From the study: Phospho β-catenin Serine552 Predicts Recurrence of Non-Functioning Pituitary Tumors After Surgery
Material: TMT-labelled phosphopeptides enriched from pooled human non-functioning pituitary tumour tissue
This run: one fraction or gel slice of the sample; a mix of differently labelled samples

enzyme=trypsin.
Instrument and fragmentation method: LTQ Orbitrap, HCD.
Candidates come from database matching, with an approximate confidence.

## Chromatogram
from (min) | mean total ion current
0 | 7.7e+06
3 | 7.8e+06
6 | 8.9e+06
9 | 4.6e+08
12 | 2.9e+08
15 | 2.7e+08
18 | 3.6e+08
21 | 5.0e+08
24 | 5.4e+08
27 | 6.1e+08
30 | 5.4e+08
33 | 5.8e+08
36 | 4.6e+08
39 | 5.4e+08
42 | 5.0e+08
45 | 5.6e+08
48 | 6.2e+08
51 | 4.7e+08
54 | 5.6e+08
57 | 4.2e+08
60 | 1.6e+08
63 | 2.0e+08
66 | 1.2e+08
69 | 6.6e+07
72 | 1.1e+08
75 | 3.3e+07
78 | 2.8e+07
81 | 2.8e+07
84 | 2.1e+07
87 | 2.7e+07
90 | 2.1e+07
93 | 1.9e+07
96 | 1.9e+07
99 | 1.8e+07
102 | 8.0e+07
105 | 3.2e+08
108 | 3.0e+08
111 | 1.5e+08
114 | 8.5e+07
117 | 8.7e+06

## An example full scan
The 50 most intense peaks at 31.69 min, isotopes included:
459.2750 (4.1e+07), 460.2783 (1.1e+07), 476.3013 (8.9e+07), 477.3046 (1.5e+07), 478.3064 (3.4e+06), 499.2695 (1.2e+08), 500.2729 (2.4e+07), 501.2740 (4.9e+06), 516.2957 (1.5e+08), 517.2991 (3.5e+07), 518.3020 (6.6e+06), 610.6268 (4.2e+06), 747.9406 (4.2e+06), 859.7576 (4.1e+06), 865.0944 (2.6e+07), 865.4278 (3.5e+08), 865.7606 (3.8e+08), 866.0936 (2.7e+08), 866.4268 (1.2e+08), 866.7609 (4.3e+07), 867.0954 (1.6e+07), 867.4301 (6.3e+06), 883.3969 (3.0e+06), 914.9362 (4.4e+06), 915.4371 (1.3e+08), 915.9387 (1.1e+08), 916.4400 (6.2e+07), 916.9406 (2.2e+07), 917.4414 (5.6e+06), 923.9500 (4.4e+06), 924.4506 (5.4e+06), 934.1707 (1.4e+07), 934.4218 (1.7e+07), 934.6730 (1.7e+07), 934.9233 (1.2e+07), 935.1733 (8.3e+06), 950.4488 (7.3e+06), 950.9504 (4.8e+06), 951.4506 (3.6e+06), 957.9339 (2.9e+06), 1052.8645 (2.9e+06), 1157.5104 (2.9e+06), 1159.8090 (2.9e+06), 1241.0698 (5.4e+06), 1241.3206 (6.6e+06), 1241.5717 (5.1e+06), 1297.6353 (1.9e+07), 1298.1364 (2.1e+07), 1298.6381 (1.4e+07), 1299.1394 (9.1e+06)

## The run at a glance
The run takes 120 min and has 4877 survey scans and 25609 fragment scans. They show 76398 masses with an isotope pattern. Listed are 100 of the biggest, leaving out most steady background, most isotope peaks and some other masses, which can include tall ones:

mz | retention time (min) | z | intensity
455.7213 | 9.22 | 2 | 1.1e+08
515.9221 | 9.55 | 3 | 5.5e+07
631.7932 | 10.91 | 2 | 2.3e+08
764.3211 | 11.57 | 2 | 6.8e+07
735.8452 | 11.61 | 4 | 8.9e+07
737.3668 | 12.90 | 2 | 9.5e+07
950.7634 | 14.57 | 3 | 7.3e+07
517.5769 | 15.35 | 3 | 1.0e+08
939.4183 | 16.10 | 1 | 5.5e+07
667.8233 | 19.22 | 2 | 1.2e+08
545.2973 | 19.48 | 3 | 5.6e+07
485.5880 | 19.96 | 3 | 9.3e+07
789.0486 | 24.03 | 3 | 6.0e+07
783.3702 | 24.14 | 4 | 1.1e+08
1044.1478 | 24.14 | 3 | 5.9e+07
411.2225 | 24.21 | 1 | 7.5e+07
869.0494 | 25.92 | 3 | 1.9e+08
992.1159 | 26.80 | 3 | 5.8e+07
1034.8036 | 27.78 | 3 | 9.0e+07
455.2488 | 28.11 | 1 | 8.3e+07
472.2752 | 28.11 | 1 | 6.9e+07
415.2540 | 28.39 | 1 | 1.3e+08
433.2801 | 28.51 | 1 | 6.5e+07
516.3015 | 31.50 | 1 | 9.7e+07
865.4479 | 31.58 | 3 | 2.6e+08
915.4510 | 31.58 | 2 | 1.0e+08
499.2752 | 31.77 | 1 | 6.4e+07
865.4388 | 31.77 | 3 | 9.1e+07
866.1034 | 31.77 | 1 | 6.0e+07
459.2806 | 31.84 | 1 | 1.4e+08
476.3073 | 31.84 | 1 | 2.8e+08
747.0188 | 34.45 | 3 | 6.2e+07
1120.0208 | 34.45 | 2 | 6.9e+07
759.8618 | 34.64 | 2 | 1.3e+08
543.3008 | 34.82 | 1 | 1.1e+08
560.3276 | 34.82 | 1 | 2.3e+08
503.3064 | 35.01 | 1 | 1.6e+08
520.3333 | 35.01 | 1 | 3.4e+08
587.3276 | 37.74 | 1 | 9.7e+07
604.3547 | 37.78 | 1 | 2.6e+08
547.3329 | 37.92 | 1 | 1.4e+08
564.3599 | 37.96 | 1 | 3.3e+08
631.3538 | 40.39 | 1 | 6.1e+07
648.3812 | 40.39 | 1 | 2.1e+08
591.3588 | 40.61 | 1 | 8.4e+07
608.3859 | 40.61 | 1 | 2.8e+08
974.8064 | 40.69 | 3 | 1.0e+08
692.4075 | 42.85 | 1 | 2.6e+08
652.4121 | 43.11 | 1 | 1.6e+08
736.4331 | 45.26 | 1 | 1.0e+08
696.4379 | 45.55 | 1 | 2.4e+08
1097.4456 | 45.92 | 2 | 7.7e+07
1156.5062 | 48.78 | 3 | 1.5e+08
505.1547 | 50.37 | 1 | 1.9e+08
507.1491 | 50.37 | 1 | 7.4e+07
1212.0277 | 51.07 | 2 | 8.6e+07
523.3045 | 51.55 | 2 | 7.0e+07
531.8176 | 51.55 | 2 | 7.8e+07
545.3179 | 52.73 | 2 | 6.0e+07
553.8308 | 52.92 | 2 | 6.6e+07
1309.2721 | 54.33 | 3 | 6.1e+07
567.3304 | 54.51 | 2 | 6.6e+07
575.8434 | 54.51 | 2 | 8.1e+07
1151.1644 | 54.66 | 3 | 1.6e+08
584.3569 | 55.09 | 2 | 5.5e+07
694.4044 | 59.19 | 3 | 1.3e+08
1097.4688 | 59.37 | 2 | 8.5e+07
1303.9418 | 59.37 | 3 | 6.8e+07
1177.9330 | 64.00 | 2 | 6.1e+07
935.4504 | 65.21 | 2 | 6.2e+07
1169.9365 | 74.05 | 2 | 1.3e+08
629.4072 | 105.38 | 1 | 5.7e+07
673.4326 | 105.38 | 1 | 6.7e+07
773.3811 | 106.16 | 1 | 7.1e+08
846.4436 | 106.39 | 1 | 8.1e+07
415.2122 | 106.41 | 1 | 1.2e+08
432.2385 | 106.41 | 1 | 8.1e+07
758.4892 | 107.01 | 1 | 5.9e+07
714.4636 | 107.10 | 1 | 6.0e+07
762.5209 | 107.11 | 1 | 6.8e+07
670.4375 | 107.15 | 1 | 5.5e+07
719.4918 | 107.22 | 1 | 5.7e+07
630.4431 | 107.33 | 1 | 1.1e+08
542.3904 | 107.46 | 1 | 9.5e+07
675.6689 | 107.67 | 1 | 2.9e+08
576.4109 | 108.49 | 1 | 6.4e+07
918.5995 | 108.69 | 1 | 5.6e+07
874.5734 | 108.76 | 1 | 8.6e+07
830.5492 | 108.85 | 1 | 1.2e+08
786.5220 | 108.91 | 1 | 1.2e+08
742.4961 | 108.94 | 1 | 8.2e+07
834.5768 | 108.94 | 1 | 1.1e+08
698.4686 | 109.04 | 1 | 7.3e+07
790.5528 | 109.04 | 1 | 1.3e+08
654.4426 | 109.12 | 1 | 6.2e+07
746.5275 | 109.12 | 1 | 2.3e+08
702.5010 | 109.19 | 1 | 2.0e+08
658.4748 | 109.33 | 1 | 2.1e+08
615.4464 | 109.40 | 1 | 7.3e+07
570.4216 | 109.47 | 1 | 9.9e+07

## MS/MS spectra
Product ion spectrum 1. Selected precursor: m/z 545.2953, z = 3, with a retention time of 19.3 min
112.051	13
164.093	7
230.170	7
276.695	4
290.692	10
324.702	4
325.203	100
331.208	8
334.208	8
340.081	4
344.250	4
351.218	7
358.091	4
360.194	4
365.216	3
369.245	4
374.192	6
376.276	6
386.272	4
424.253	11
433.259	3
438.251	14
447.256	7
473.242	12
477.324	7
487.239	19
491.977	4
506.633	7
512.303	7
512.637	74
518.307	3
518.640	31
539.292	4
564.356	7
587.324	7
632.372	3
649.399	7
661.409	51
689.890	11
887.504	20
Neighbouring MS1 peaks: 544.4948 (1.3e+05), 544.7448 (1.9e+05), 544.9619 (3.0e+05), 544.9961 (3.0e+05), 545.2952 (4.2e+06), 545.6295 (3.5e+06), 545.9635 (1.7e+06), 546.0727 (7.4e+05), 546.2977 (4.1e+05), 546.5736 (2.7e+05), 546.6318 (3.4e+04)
Candidate sequences:
#1 [+229.1629]-RPPS[+79.9663]PEPSTK[+229.1629] - 0.99
Protein: Spectrin beta chain, non-erythrocytic 1 (SPTBN1, Q01082)
Fragment ions:
| m/z | ion |
|---|---|
| 376.276 | y1 |
| 477.324 | y2 |
| 564.356 | y3 |
| 661.409 | y4 |
| 331.208 | y4(2+) |
| 887.504 | y6 |
| 386.272 | b1 |
| 290.692 | b3(2+) |
| 374.192 | b4(2+) |
| 487.239 | b6(2+) |
| 649.399 | b4-H3PO4 |
| 325.203 | b4-H3PO4(2+) |
| 438.251 | b6-H3PO4(2+) |
| 512.637 | parent-H3PO4(3+) |
| 539.292 | parent-H2O(3+) |
| 230.170 | tag ion |

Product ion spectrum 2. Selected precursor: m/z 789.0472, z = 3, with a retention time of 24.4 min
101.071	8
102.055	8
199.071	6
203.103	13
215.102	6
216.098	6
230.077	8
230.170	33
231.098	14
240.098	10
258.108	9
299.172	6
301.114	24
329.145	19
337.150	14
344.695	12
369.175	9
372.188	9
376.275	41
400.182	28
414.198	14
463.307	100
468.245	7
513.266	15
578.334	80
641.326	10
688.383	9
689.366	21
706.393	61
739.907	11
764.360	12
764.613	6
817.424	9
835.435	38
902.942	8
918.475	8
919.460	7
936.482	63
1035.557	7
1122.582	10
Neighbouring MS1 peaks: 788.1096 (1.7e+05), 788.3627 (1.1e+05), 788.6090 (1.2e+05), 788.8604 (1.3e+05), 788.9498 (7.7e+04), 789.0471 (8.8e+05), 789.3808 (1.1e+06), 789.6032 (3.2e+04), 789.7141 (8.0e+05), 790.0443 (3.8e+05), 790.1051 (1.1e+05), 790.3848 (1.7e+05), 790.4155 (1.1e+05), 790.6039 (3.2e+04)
Candidate sequences:
#1 VDNALQSGNSQESVTEQDSK[+229.1629] - 0.99
Protein: Immunoglobulin kappa constant (IGKC, P01834) (or a close relative)
Fragment ions:
| m/z | ion |
|---|---|
| 376.275 | y1 |
| 463.307 | y2 |
| 578.334 | y3 |
| 706.393 | y4 |
| 835.435 | y5 |
| 936.482 | y6 |
| 1035.557 | y7 |
| 1122.582 | y8 |
| 215.102 | b2 |
| 329.145 | b3 |
| 400.182 | b4 |
| 513.266 | b5 |
| 641.326 | b6 |
| 688.383 | y4-H2O |
| 689.366 | y4-NH3 |
| 344.695 | y4-H2O(2+) |
| 817.424 | y5-H2O |
| 918.475 | y6-H2O |
| 919.460 | y6-NH3 |
| 372.188 | a4 |
| 203.103 | int TE-CO |
| 216.098 | int QS |
| 230.077 | int DN |
| 231.098 | int TE |
| 240.098 | int QE-H2O |
| 258.108 | int QE |
| 299.172 | int NAL |
| 301.114 | int DNA |
| 414.198 | int DNAL |
| 101.071 | immonium Q |
| 102.055 | immonium E |
| 230.170 | tag ion |

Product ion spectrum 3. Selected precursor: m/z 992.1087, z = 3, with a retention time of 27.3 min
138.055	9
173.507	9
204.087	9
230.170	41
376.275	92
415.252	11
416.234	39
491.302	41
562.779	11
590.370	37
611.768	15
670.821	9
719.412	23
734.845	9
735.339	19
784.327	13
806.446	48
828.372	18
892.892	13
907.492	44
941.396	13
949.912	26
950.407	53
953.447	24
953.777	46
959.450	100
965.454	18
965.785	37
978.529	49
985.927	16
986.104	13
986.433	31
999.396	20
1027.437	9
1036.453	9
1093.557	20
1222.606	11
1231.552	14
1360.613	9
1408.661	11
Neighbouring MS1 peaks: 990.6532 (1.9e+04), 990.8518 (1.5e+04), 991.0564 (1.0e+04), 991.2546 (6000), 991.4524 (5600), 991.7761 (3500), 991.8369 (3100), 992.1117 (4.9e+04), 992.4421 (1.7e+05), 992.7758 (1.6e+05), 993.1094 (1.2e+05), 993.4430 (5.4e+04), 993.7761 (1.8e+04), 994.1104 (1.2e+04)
Candidate sequences:
#1 [+229.1629]-GQPRSQEES[+79.9663]EEGEEDATSEVDK[+229.1629] - 0.75
#2 [+229.1629]-GQPRS[+79.9663]QEESEEGEEDATSEVDK[+229.1629] - 0.25
Protein: Secretogranin-1 (CHGB, P05060)
Fragment ions for the first candidate:
| m/z | ion |
|---|---|
| 376.275 | y1 |
| 491.302 | y2 |
| 590.370 | y3 |
| 719.412 | y4 |
| 806.446 | y5 |
| 907.492 | y6 |
| 978.529 | y7 |
| 1093.557 | y8 |
| 1222.606 | y9 |
| 1408.661 | y11 |
| 415.252 | b2 |
| 941.396 | b14(2+) |
| 1231.552 | y20-H3PO4(2+) |
| 562.779 | b8-NH3(2+) |
| 734.845 | b11-H3PO4(2+) |
| 949.912 | b15-H3PO4(2+) |
| 959.450 | parent-H3PO4(3+) |
| 986.104 | parent-H2O(3+) |
| 986.433 | parent-NH3(3+) |
| 230.170 | tag ion |
| 950.407 | b15-H3PO4(2+) M+1 |

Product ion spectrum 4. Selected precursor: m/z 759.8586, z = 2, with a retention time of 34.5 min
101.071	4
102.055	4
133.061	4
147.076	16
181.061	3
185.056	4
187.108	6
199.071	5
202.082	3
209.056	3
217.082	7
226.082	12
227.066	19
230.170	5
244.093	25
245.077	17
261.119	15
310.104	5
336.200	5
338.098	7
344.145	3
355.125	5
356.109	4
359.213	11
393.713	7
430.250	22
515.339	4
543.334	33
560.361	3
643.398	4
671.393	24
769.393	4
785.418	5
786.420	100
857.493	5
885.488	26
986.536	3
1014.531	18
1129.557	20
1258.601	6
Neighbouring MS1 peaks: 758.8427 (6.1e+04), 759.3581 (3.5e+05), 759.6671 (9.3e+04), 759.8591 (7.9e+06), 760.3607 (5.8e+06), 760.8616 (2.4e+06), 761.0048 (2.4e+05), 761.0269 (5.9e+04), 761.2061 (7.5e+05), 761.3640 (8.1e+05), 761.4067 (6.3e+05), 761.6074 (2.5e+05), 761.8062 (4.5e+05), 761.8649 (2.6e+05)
Candidate sequences:
#1 [+229.1629]-EALQDVEDENQ - 0.99
Protein: 14-3-3 protein epsilon (YWHAE, P62258)
Fragment ions:
| m/z | ion |
|---|---|
| 147.076 | y1 |
| 261.119 | y2 |
| 359.213 | b1 |
| 430.250 | b2 |
| 543.334 | b3 |
| 671.393 | b4 |
| 786.420 | b5 |
| 885.488 | b6 |
| 1014.531 | b7 |
| 1129.557 | b8 |
| 1258.601 | b9 |
| 244.093 | y2-NH3 |
| 769.393 | b5-NH3 |
| 515.339 | a3 |
| 643.398 | a4 |
| 857.493 | a6 |
| 986.536 | a7 |
| 217.082 | int ED-CO |
| 227.066 | int ED-H2O |
| 245.077 | int ED |
| 344.145 | int DVE |
| 101.071 | immonium Q |
| 102.055 | immonium E |
| 230.170 | tag ion |

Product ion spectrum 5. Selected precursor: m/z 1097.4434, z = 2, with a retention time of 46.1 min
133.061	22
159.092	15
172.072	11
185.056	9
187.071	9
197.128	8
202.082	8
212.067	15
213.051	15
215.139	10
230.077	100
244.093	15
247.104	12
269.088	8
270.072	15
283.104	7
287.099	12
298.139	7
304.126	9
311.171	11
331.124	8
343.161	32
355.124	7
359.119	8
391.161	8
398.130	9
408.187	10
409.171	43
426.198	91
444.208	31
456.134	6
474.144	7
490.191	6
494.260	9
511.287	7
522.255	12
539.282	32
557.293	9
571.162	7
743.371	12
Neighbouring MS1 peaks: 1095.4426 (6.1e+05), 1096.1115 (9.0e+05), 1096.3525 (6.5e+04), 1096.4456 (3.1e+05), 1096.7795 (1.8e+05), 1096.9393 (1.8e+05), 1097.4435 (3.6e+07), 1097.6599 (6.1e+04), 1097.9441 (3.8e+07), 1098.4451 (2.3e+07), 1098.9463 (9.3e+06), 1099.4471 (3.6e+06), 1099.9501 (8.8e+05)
Candidate sequences:
#1 DNLTLWTSDQQDDDGGEGNN - 0.90
Protein: 14-3-3 protein gamma (YWHAG, P61981)
Fragment ions:
| m/z | ion |
|---|---|
| 133.061 | y1 |
| 247.104 | y2 |
| 304.126 | y3 |
| 490.191 | y5 |
| 230.077 | b2 |
| 343.161 | b3 |
| 444.208 | b4 |
| 557.293 | b5 |
| 743.371 | b6 |
| 287.099 | y3-NH3 |
| 212.067 | b2-H2O |
| 213.051 | b2-NH3 |
| 426.198 | b4-H2O |
| 539.282 | b5-H2O |
| 202.082 | a2 |
| 172.072 | int GN |
| 187.071 | int GE |
| 197.128 | int LT-H2O |
| 215.139 | int LT |
| 244.093 | int DQ |
| 331.124 | int SDQ |
| 359.119 | int QDD |
| 474.144 | int QDDD |
| 159.092 | immonium W |

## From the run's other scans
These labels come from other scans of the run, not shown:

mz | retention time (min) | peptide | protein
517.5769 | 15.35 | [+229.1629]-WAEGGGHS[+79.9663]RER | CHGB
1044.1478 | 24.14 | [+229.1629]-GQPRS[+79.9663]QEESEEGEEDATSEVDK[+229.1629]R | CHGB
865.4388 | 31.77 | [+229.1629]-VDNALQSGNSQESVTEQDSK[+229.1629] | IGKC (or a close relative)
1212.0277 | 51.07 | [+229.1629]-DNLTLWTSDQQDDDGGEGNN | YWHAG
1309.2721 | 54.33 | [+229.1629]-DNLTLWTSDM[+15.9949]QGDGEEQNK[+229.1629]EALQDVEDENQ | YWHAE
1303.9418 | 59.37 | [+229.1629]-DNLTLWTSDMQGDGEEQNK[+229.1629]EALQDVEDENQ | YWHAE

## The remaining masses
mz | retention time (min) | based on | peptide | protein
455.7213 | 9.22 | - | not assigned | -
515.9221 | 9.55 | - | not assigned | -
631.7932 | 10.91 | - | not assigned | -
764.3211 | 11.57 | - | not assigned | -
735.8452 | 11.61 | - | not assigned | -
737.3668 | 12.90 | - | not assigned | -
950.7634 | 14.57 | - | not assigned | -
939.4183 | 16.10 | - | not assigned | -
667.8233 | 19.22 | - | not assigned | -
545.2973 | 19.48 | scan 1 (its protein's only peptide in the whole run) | [+229.1629]-RPPS[+79.9663]PEPSTK[+229.1629] | SPTBN1 (rests on one peptide)
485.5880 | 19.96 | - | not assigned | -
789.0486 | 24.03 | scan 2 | VDNALQSGNSQESVTEQDSK[+229.1629] | IGKC (or a close relative)
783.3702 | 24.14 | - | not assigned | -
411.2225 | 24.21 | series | probably an ethoxylated polymer, in a series 44.026 Da apart in neutral mass | -
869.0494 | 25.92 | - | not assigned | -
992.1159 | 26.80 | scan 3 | [+229.1629]-GQPRSQEES[+79.9663]EEGEEDATSEVDK[+229.1629] (site uncertain) | CHGB
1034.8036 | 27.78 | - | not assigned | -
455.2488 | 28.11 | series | probably an ethoxylated polymer, in a series 44.026 Da apart in neutral mass | -
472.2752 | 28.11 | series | probably an ethoxylated polymer, in a series 44.026 Da apart in neutral mass | -
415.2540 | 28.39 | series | probably an ethoxylated polymer, in a series 44.026 Da apart in neutral mass | -
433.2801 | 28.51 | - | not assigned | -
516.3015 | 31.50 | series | probably an ethoxylated polymer, in a series 44.026 Da apart in neutral mass | -
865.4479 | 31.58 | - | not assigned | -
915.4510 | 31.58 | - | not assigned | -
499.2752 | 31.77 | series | probably an ethoxylated polymer, in a series 44.026 Da apart in neutral mass | -
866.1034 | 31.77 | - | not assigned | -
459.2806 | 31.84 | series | probably an ethoxylated polymer, in a series 44.026 Da apart in neutral mass | -
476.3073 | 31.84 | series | probably an ethoxylated polymer, in a series 44.026 Da apart in neutral mass | -
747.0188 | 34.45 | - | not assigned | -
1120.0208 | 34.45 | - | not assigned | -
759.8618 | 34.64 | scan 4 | [+229.1629]-EALQDVEDENQ | YWHAE
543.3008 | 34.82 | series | probably an ethoxylated polymer, in a series 44.026 Da apart in neutral mass | -
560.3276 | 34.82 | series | probably an ethoxylated polymer, in a series 44.026 Da apart in neutral mass | -
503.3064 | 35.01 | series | probably an ethoxylated polymer, in a series 44.026 Da apart in neutral mass | -
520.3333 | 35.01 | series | probably an ethoxylated polymer, in a series 44.026 Da apart in neutral mass | -
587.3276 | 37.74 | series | probably an ethoxylated polymer, in a series 44.026 Da apart in neutral mass | -
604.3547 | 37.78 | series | probably an ethoxylated polymer, in a series 44.026 Da apart in neutral mass | -
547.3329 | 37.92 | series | probably an ethoxylated polymer, in a series 44.026 Da apart in neutral mass | -
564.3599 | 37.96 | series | probably an ethoxylated polymer, in a series 44.026 Da apart in neutral mass | -
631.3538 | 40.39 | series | probably an ethoxylated polymer, in a series 44.026 Da apart in neutral mass | -
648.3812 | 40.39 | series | probably an ethoxylated polymer, in a series 44.026 Da apart in neutral mass | -
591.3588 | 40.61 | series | probably an ethoxylated polymer, in a series 44.026 Da apart in neutral mass | -
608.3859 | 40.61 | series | probably an ethoxylated polymer, in a series 44.026 Da apart in neutral mass | -
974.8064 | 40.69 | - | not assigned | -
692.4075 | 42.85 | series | probably an ethoxylated polymer, in a series 44.026 Da apart in neutral mass | -
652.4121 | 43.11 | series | probably an ethoxylated polymer, in a series 44.026 Da apart in neutral mass | -
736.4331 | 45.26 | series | probably an ethoxylated polymer, in a series 44.026 Da apart in neutral mass | -
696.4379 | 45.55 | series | probably an ethoxylated polymer, in a series 44.026 Da apart in neutral mass | -
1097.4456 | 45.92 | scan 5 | DNLTLWTSDQQDDDGGEGNN | YWHAG
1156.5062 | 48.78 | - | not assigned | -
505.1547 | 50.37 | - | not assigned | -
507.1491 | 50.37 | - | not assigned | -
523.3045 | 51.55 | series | probably an ethoxylated polymer, in a series 44.026 Da apart in neutral mass | -
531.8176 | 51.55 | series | probably an ethoxylated polymer, in a series 44.026 Da apart in neutral mass | -
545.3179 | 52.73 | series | probably an ethoxylated polymer, in a series 44.026 Da apart in neutral mass | -
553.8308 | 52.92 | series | probably an ethoxylated polymer, in a series 44.026 Da apart in neutral mass | -
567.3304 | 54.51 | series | probably an ethoxylated polymer, in a series 44.026 Da apart in neutral mass | -
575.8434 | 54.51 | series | probably an ethoxylated polymer, in a series 44.026 Da apart in neutral mass | -
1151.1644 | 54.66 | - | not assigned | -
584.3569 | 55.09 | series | probably an ethoxylated polymer, in a series 44.026 Da apart in neutral mass | -
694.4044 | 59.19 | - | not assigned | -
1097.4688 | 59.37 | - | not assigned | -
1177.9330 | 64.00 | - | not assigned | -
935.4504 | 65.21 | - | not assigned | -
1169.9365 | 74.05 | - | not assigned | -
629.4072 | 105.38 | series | probably an ethoxylated polymer, in a series 44.026 Da apart in neutral mass | -
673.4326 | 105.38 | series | probably an ethoxylated polymer, in a series 44.026 Da apart in neutral mass | -
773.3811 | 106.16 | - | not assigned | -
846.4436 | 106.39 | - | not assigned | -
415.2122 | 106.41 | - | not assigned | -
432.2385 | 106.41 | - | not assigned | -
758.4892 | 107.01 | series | probably an ethoxylated polymer, in a series 44.026 Da apart in neutral mass | -
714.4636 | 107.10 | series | probably an ethoxylated polymer, in a series 44.026 Da apart in neutral mass | -
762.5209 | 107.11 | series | probably an ethoxylated polymer, in a series 44.026 Da apart in neutral mass | -
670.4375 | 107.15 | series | probably an ethoxylated polymer, in a series 44.026 Da apart in neutral mass | -
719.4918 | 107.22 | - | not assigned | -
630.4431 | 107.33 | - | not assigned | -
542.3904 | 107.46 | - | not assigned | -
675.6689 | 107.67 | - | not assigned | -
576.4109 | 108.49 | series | probably an ethoxylated polymer, in a series 44.026 Da apart in neutral mass | -
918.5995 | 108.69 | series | probably an ethoxylated polymer, in a series 44.026 Da apart in neutral mass | -
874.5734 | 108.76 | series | probably an ethoxylated polymer, in a series 44.026 Da apart in neutral mass | -
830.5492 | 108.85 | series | probably an ethoxylated polymer, in a series 44.026 Da apart in neutral mass | -
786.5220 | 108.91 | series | probably an ethoxylated polymer, in a series 44.026 Da apart in neutral mass | -
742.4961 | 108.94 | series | probably an ethoxylated polymer, in a series 44.026 Da apart in neutral mass | -
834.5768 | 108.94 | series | probably an ethoxylated polymer, in a series 44.026 Da apart in neutral mass | -
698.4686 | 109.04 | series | probably an ethoxylated polymer, in a series 44.026 Da apart in neutral mass | -
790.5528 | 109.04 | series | probably an ethoxylated polymer, in a series 44.026 Da apart in neutral mass | -
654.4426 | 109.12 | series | probably an ethoxylated polymer, in a series 44.026 Da apart in neutral mass | -
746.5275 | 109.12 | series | probably an ethoxylated polymer, in a series 44.026 Da apart in neutral mass | -
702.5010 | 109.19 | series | probably an ethoxylated polymer, in a series 44.026 Da apart in neutral mass | -
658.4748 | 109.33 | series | probably an ethoxylated polymer, in a series 44.026 Da apart in neutral mass | -
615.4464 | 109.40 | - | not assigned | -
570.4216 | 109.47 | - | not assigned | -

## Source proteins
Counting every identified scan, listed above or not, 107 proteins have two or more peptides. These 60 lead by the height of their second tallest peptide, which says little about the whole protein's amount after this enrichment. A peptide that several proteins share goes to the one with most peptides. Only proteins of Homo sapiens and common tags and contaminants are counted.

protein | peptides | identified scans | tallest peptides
14-3-3 protein epsilon (YWHAE, P62258) | 10 | 57 | 1.3e+08 6.8e+07 4.2e+06
Secretogranin-1 (CHGB, P05060) | 22 | 74 | 1.0e+08 5.9e+07 5.8e+07
Serine/arginine repetitive matrix protein 1 (SRRM1, Q8IYB3) | 9 | 15 | 3.9e+07 3.1e+07 3.1e+07
Nucleophosmin (NPM1, P06748) | 10 | 16 | 2.0e+07 1.4e+07 5.8e+06
14-3-3 protein zeta/delta (YWHAZ, P63104) | 2 | 137 | 5.4e+07 7.0e+06
Prothymosin alpha (PTMA, P06454) | 2 | 4 | 5.6e+06 4.4e+06
14-3-3 protein beta/alpha (YWHAB, P31946) | 3 | 8 | 6.6e+06 4.3e+06 1.7e+06
Fibrinogen alpha chain (FGA, P02671) | 4 | 6 | 2.3e+07 3.7e+06 2.9e+06
Transformer-2 protein homolog beta (TRA2B, P62995) | 2 | 3 | 1.9e+07 3.3e+06
Nuclear ubiquitous casein and cyclin-dependent kinase substrate 1 (NUCKS1, Q9H1E3) | 6 | 12 | 4.9e+06 3.2e+06 2.9e+06
14-3-3 protein gamma (YWHAG, P61981) | 6 | 30 | 8.6e+07 3.1e+06 4.9e+05
General vesicular transport factor p115 (USO1, O60763) | 5 | 8 | 3.0e+06 2.9e+06 8.3e+05
Transcription elongation factor A protein-like 3 (TCEAL3, Q969E4) | 3 | 4 | 1.8e+07 2.8e+06 3.0e+05
H/ACA ribonucleoprotein complex subunit DKC1 (DKC1, O60832) | 2 | 3 | 3.2e+06 2.6e+06
Serine/arginine repetitive matrix protein 2 (SRRM2, Q9UQ35) | 18 | 23 | 7.1e+06 2.5e+06 1.8e+06
Hemoglobin subunit beta (HBB, P68871) | 3 | 4 | 3.1e+06 2.5e+06 6.7e+05
RNA-binding protein 26 (RBM26, Q5T8P6) | 2 | 2 | 2.6e+06 2.5e+06
Protein KRI1 homolog (KRI1, Q8N9T8) | 2 | 4 | 5.1e+06 2.3e+06
Microtubule-associated protein 1B (MAP1B, P46821) | 6 | 16 | 3.0e+06 2.2e+06 2.1e+06
Hepatoma-derived growth factor-related protein 2 (HDGFL2, Q7Z4V5) | 2 | 5 | 1.0e+07 2.1e+06
Albumin (ALB, P02768) | 4 | 7 | 5.0e+06 2.0e+06 1.5e+06
Fibrinogen beta chain (FGB, P02675) | 5 | 11 | 1.6e+07 1.7e+06 7.7e+05
Haptoglobin (HP, P00738) | 2 | 8 | 1.6e+07 1.6e+06
Hepatoma-derived growth factor (HDGF, P51858) | 2 | 4 | 1.5e+06 1.5e+06
Immunoglobulin kappa constant (IGKC, P01834) (or a close relative) | 3 | 32 | 9.1e+07 1.3e+06 0
Protein PML (PML, P29590) | 2 | 4 | 2.4e+06 1.3e+06
Peptidyl-prolyl cis-trans isomerase G (PPIG, Q13427) | 2 | 3 | 1.6e+06 1.3e+06
Isoform 2 of Retrotransposon-derived protein PEG10 (PEG10, Q86TG7-2) (or a close relative) | 2 | 2 | 1.6e+06 1.3e+06
U1 small nuclear ribonucleoprotein 70 kDa (SNRNP70, P08621) | 2 | 8 | 1.3e+06 1.2e+06
60 kDa heat shock protein, mitochondrial (HSPD1, P10809) | 3 | 4 | 4.1e+06 1.2e+06 5.2e+05
Proline-rich protein 12 (PRR12, Q9ULL5) | 3 | 3 | 1.4e+06 1.2e+06 0
Secretogranin-2 (SCG2, P13521) | 3 | 3 | 1.2e+06 1.2e+06 1.1e+05
Chromogranin-A (CHGA, P10645) | 8 | 9 | 1.6e+06 1.1e+06 5.4e+05
Sarcoplasmic reticulum histidine-rich calcium-binding protein (HRC, P23327) | 3 | 4 | 8.9e+06 1.0e+06 8.3e+05
Elongation factor 1-delta (EEF1D, P29692) | 2 | 4 | 1.5e+06 1.0e+06
Eukaryotic translation initiation factor 3 subunit C (EIF3C, Q99613) | 2 | 4 | 1.6e+06 1.0e+06
Na(+)/H(+) exchange regulatory cofactor NHE-RF1 (NHERF1, O14745) | 2 | 3 | 2.5e+06 9.3e+05
14-3-3 protein theta (YWHAQ, P27348) | 2 | 32 | 9.7e+06 8.7e+05
Calnexin (CANX, P27824) | 2 | 3 | 2.4e+06 8.2e+05
RNA-binding protein 12B (RBM12B, Q8IXT5) | 2 | 2 | 1.1e+06 6.8e+05
Reticulon-1 (RTN1, Q16799) | 3 | 6 | 6.5e+06 6.4e+05 3.8e+05
Pro-opiomelanocortin (POMC, P01189) | 3 | 5 | 2.6e+07 5.9e+05 4.8e+05
Transitional endoplasmic reticulum ATPase (VCP, P55072) | 2 | 2 | 1.9e+06 5.8e+05
Cytoplasmic dynein 1 heavy chain 1 (DYNC1H1, Q14204) | 2 | 3 | 4.3e+06 5.4e+05
cAMP-dependent protein kinase type II-beta regulatory subunit (PRKAR2B, P31323) | 3 | 3 | 6.9e+05 5.2e+05 0
Ubiquitin carboxyl-terminal hydrolase 34 (USP34, Q70CQ2) | 2 | 3 | 2.2e+06 5.2e+05
Tropomyosin alpha-4 chain (TPM4, P67936) | 2 | 2 | 5.8e+05 5.0e+05
Protein TASOR (TASOR, Q9UK61) | 2 | 2 | 4.9e+05 4.7e+05
Sterol regulatory element-binding protein cleavage-activating protein (SCAP, Q12770) | 2 | 2 | 1.7e+06 4.6e+05
Spliceosome associated factor 3, U4/U6 recycling protein (SART3, Q15020) | 2 | 2 | 4.3e+05 4.0e+05
Ganglioside-induced differentiation-associated protein 1 (GDAP1, Q8TB36) | 2 | 4 | 2.3e+06 3.9e+05
EKC/KEOPS complex subunit GON7 (GON7, Q9BXV9) | 2 | 6 | 1.6e+07 3.8e+05
Abscission/NoCut checkpoint regulator (ZFYVE19, Q96K21) | 2 | 3 | 4.9e+06 3.8e+05
Inorganic pyrophosphatase 2, mitochondrial (PPA2, Q9H2U2) | 2 | 2 | 7.9e+05 3.8e+05
Secretogranin-3 (SCG3, Q8WXD2) | 2 | 3 | 1.8e+06 3.4e+05
ATP-dependent RNA helicase DDX42 (DDX42, Q86XP3) | 2 | 3 | 1.3e+06 3.3e+05
Ubiquitin-like modifier-activating enzyme 1 (UBA1, P22314) | 2 | 2 | 9.8e+05 3.3e+05
Myosin-10 (MYH10, P35580) | 2 | 2 | 7.5e+05 3.0e+05
Nucleoprotein TPR (TPR, P12270) | 2 | 2 | 6.3e+05 2.9e+05
Filamin-A (FLNA, P21333) | 2 | 13 | 3.5e+05 2.8e+05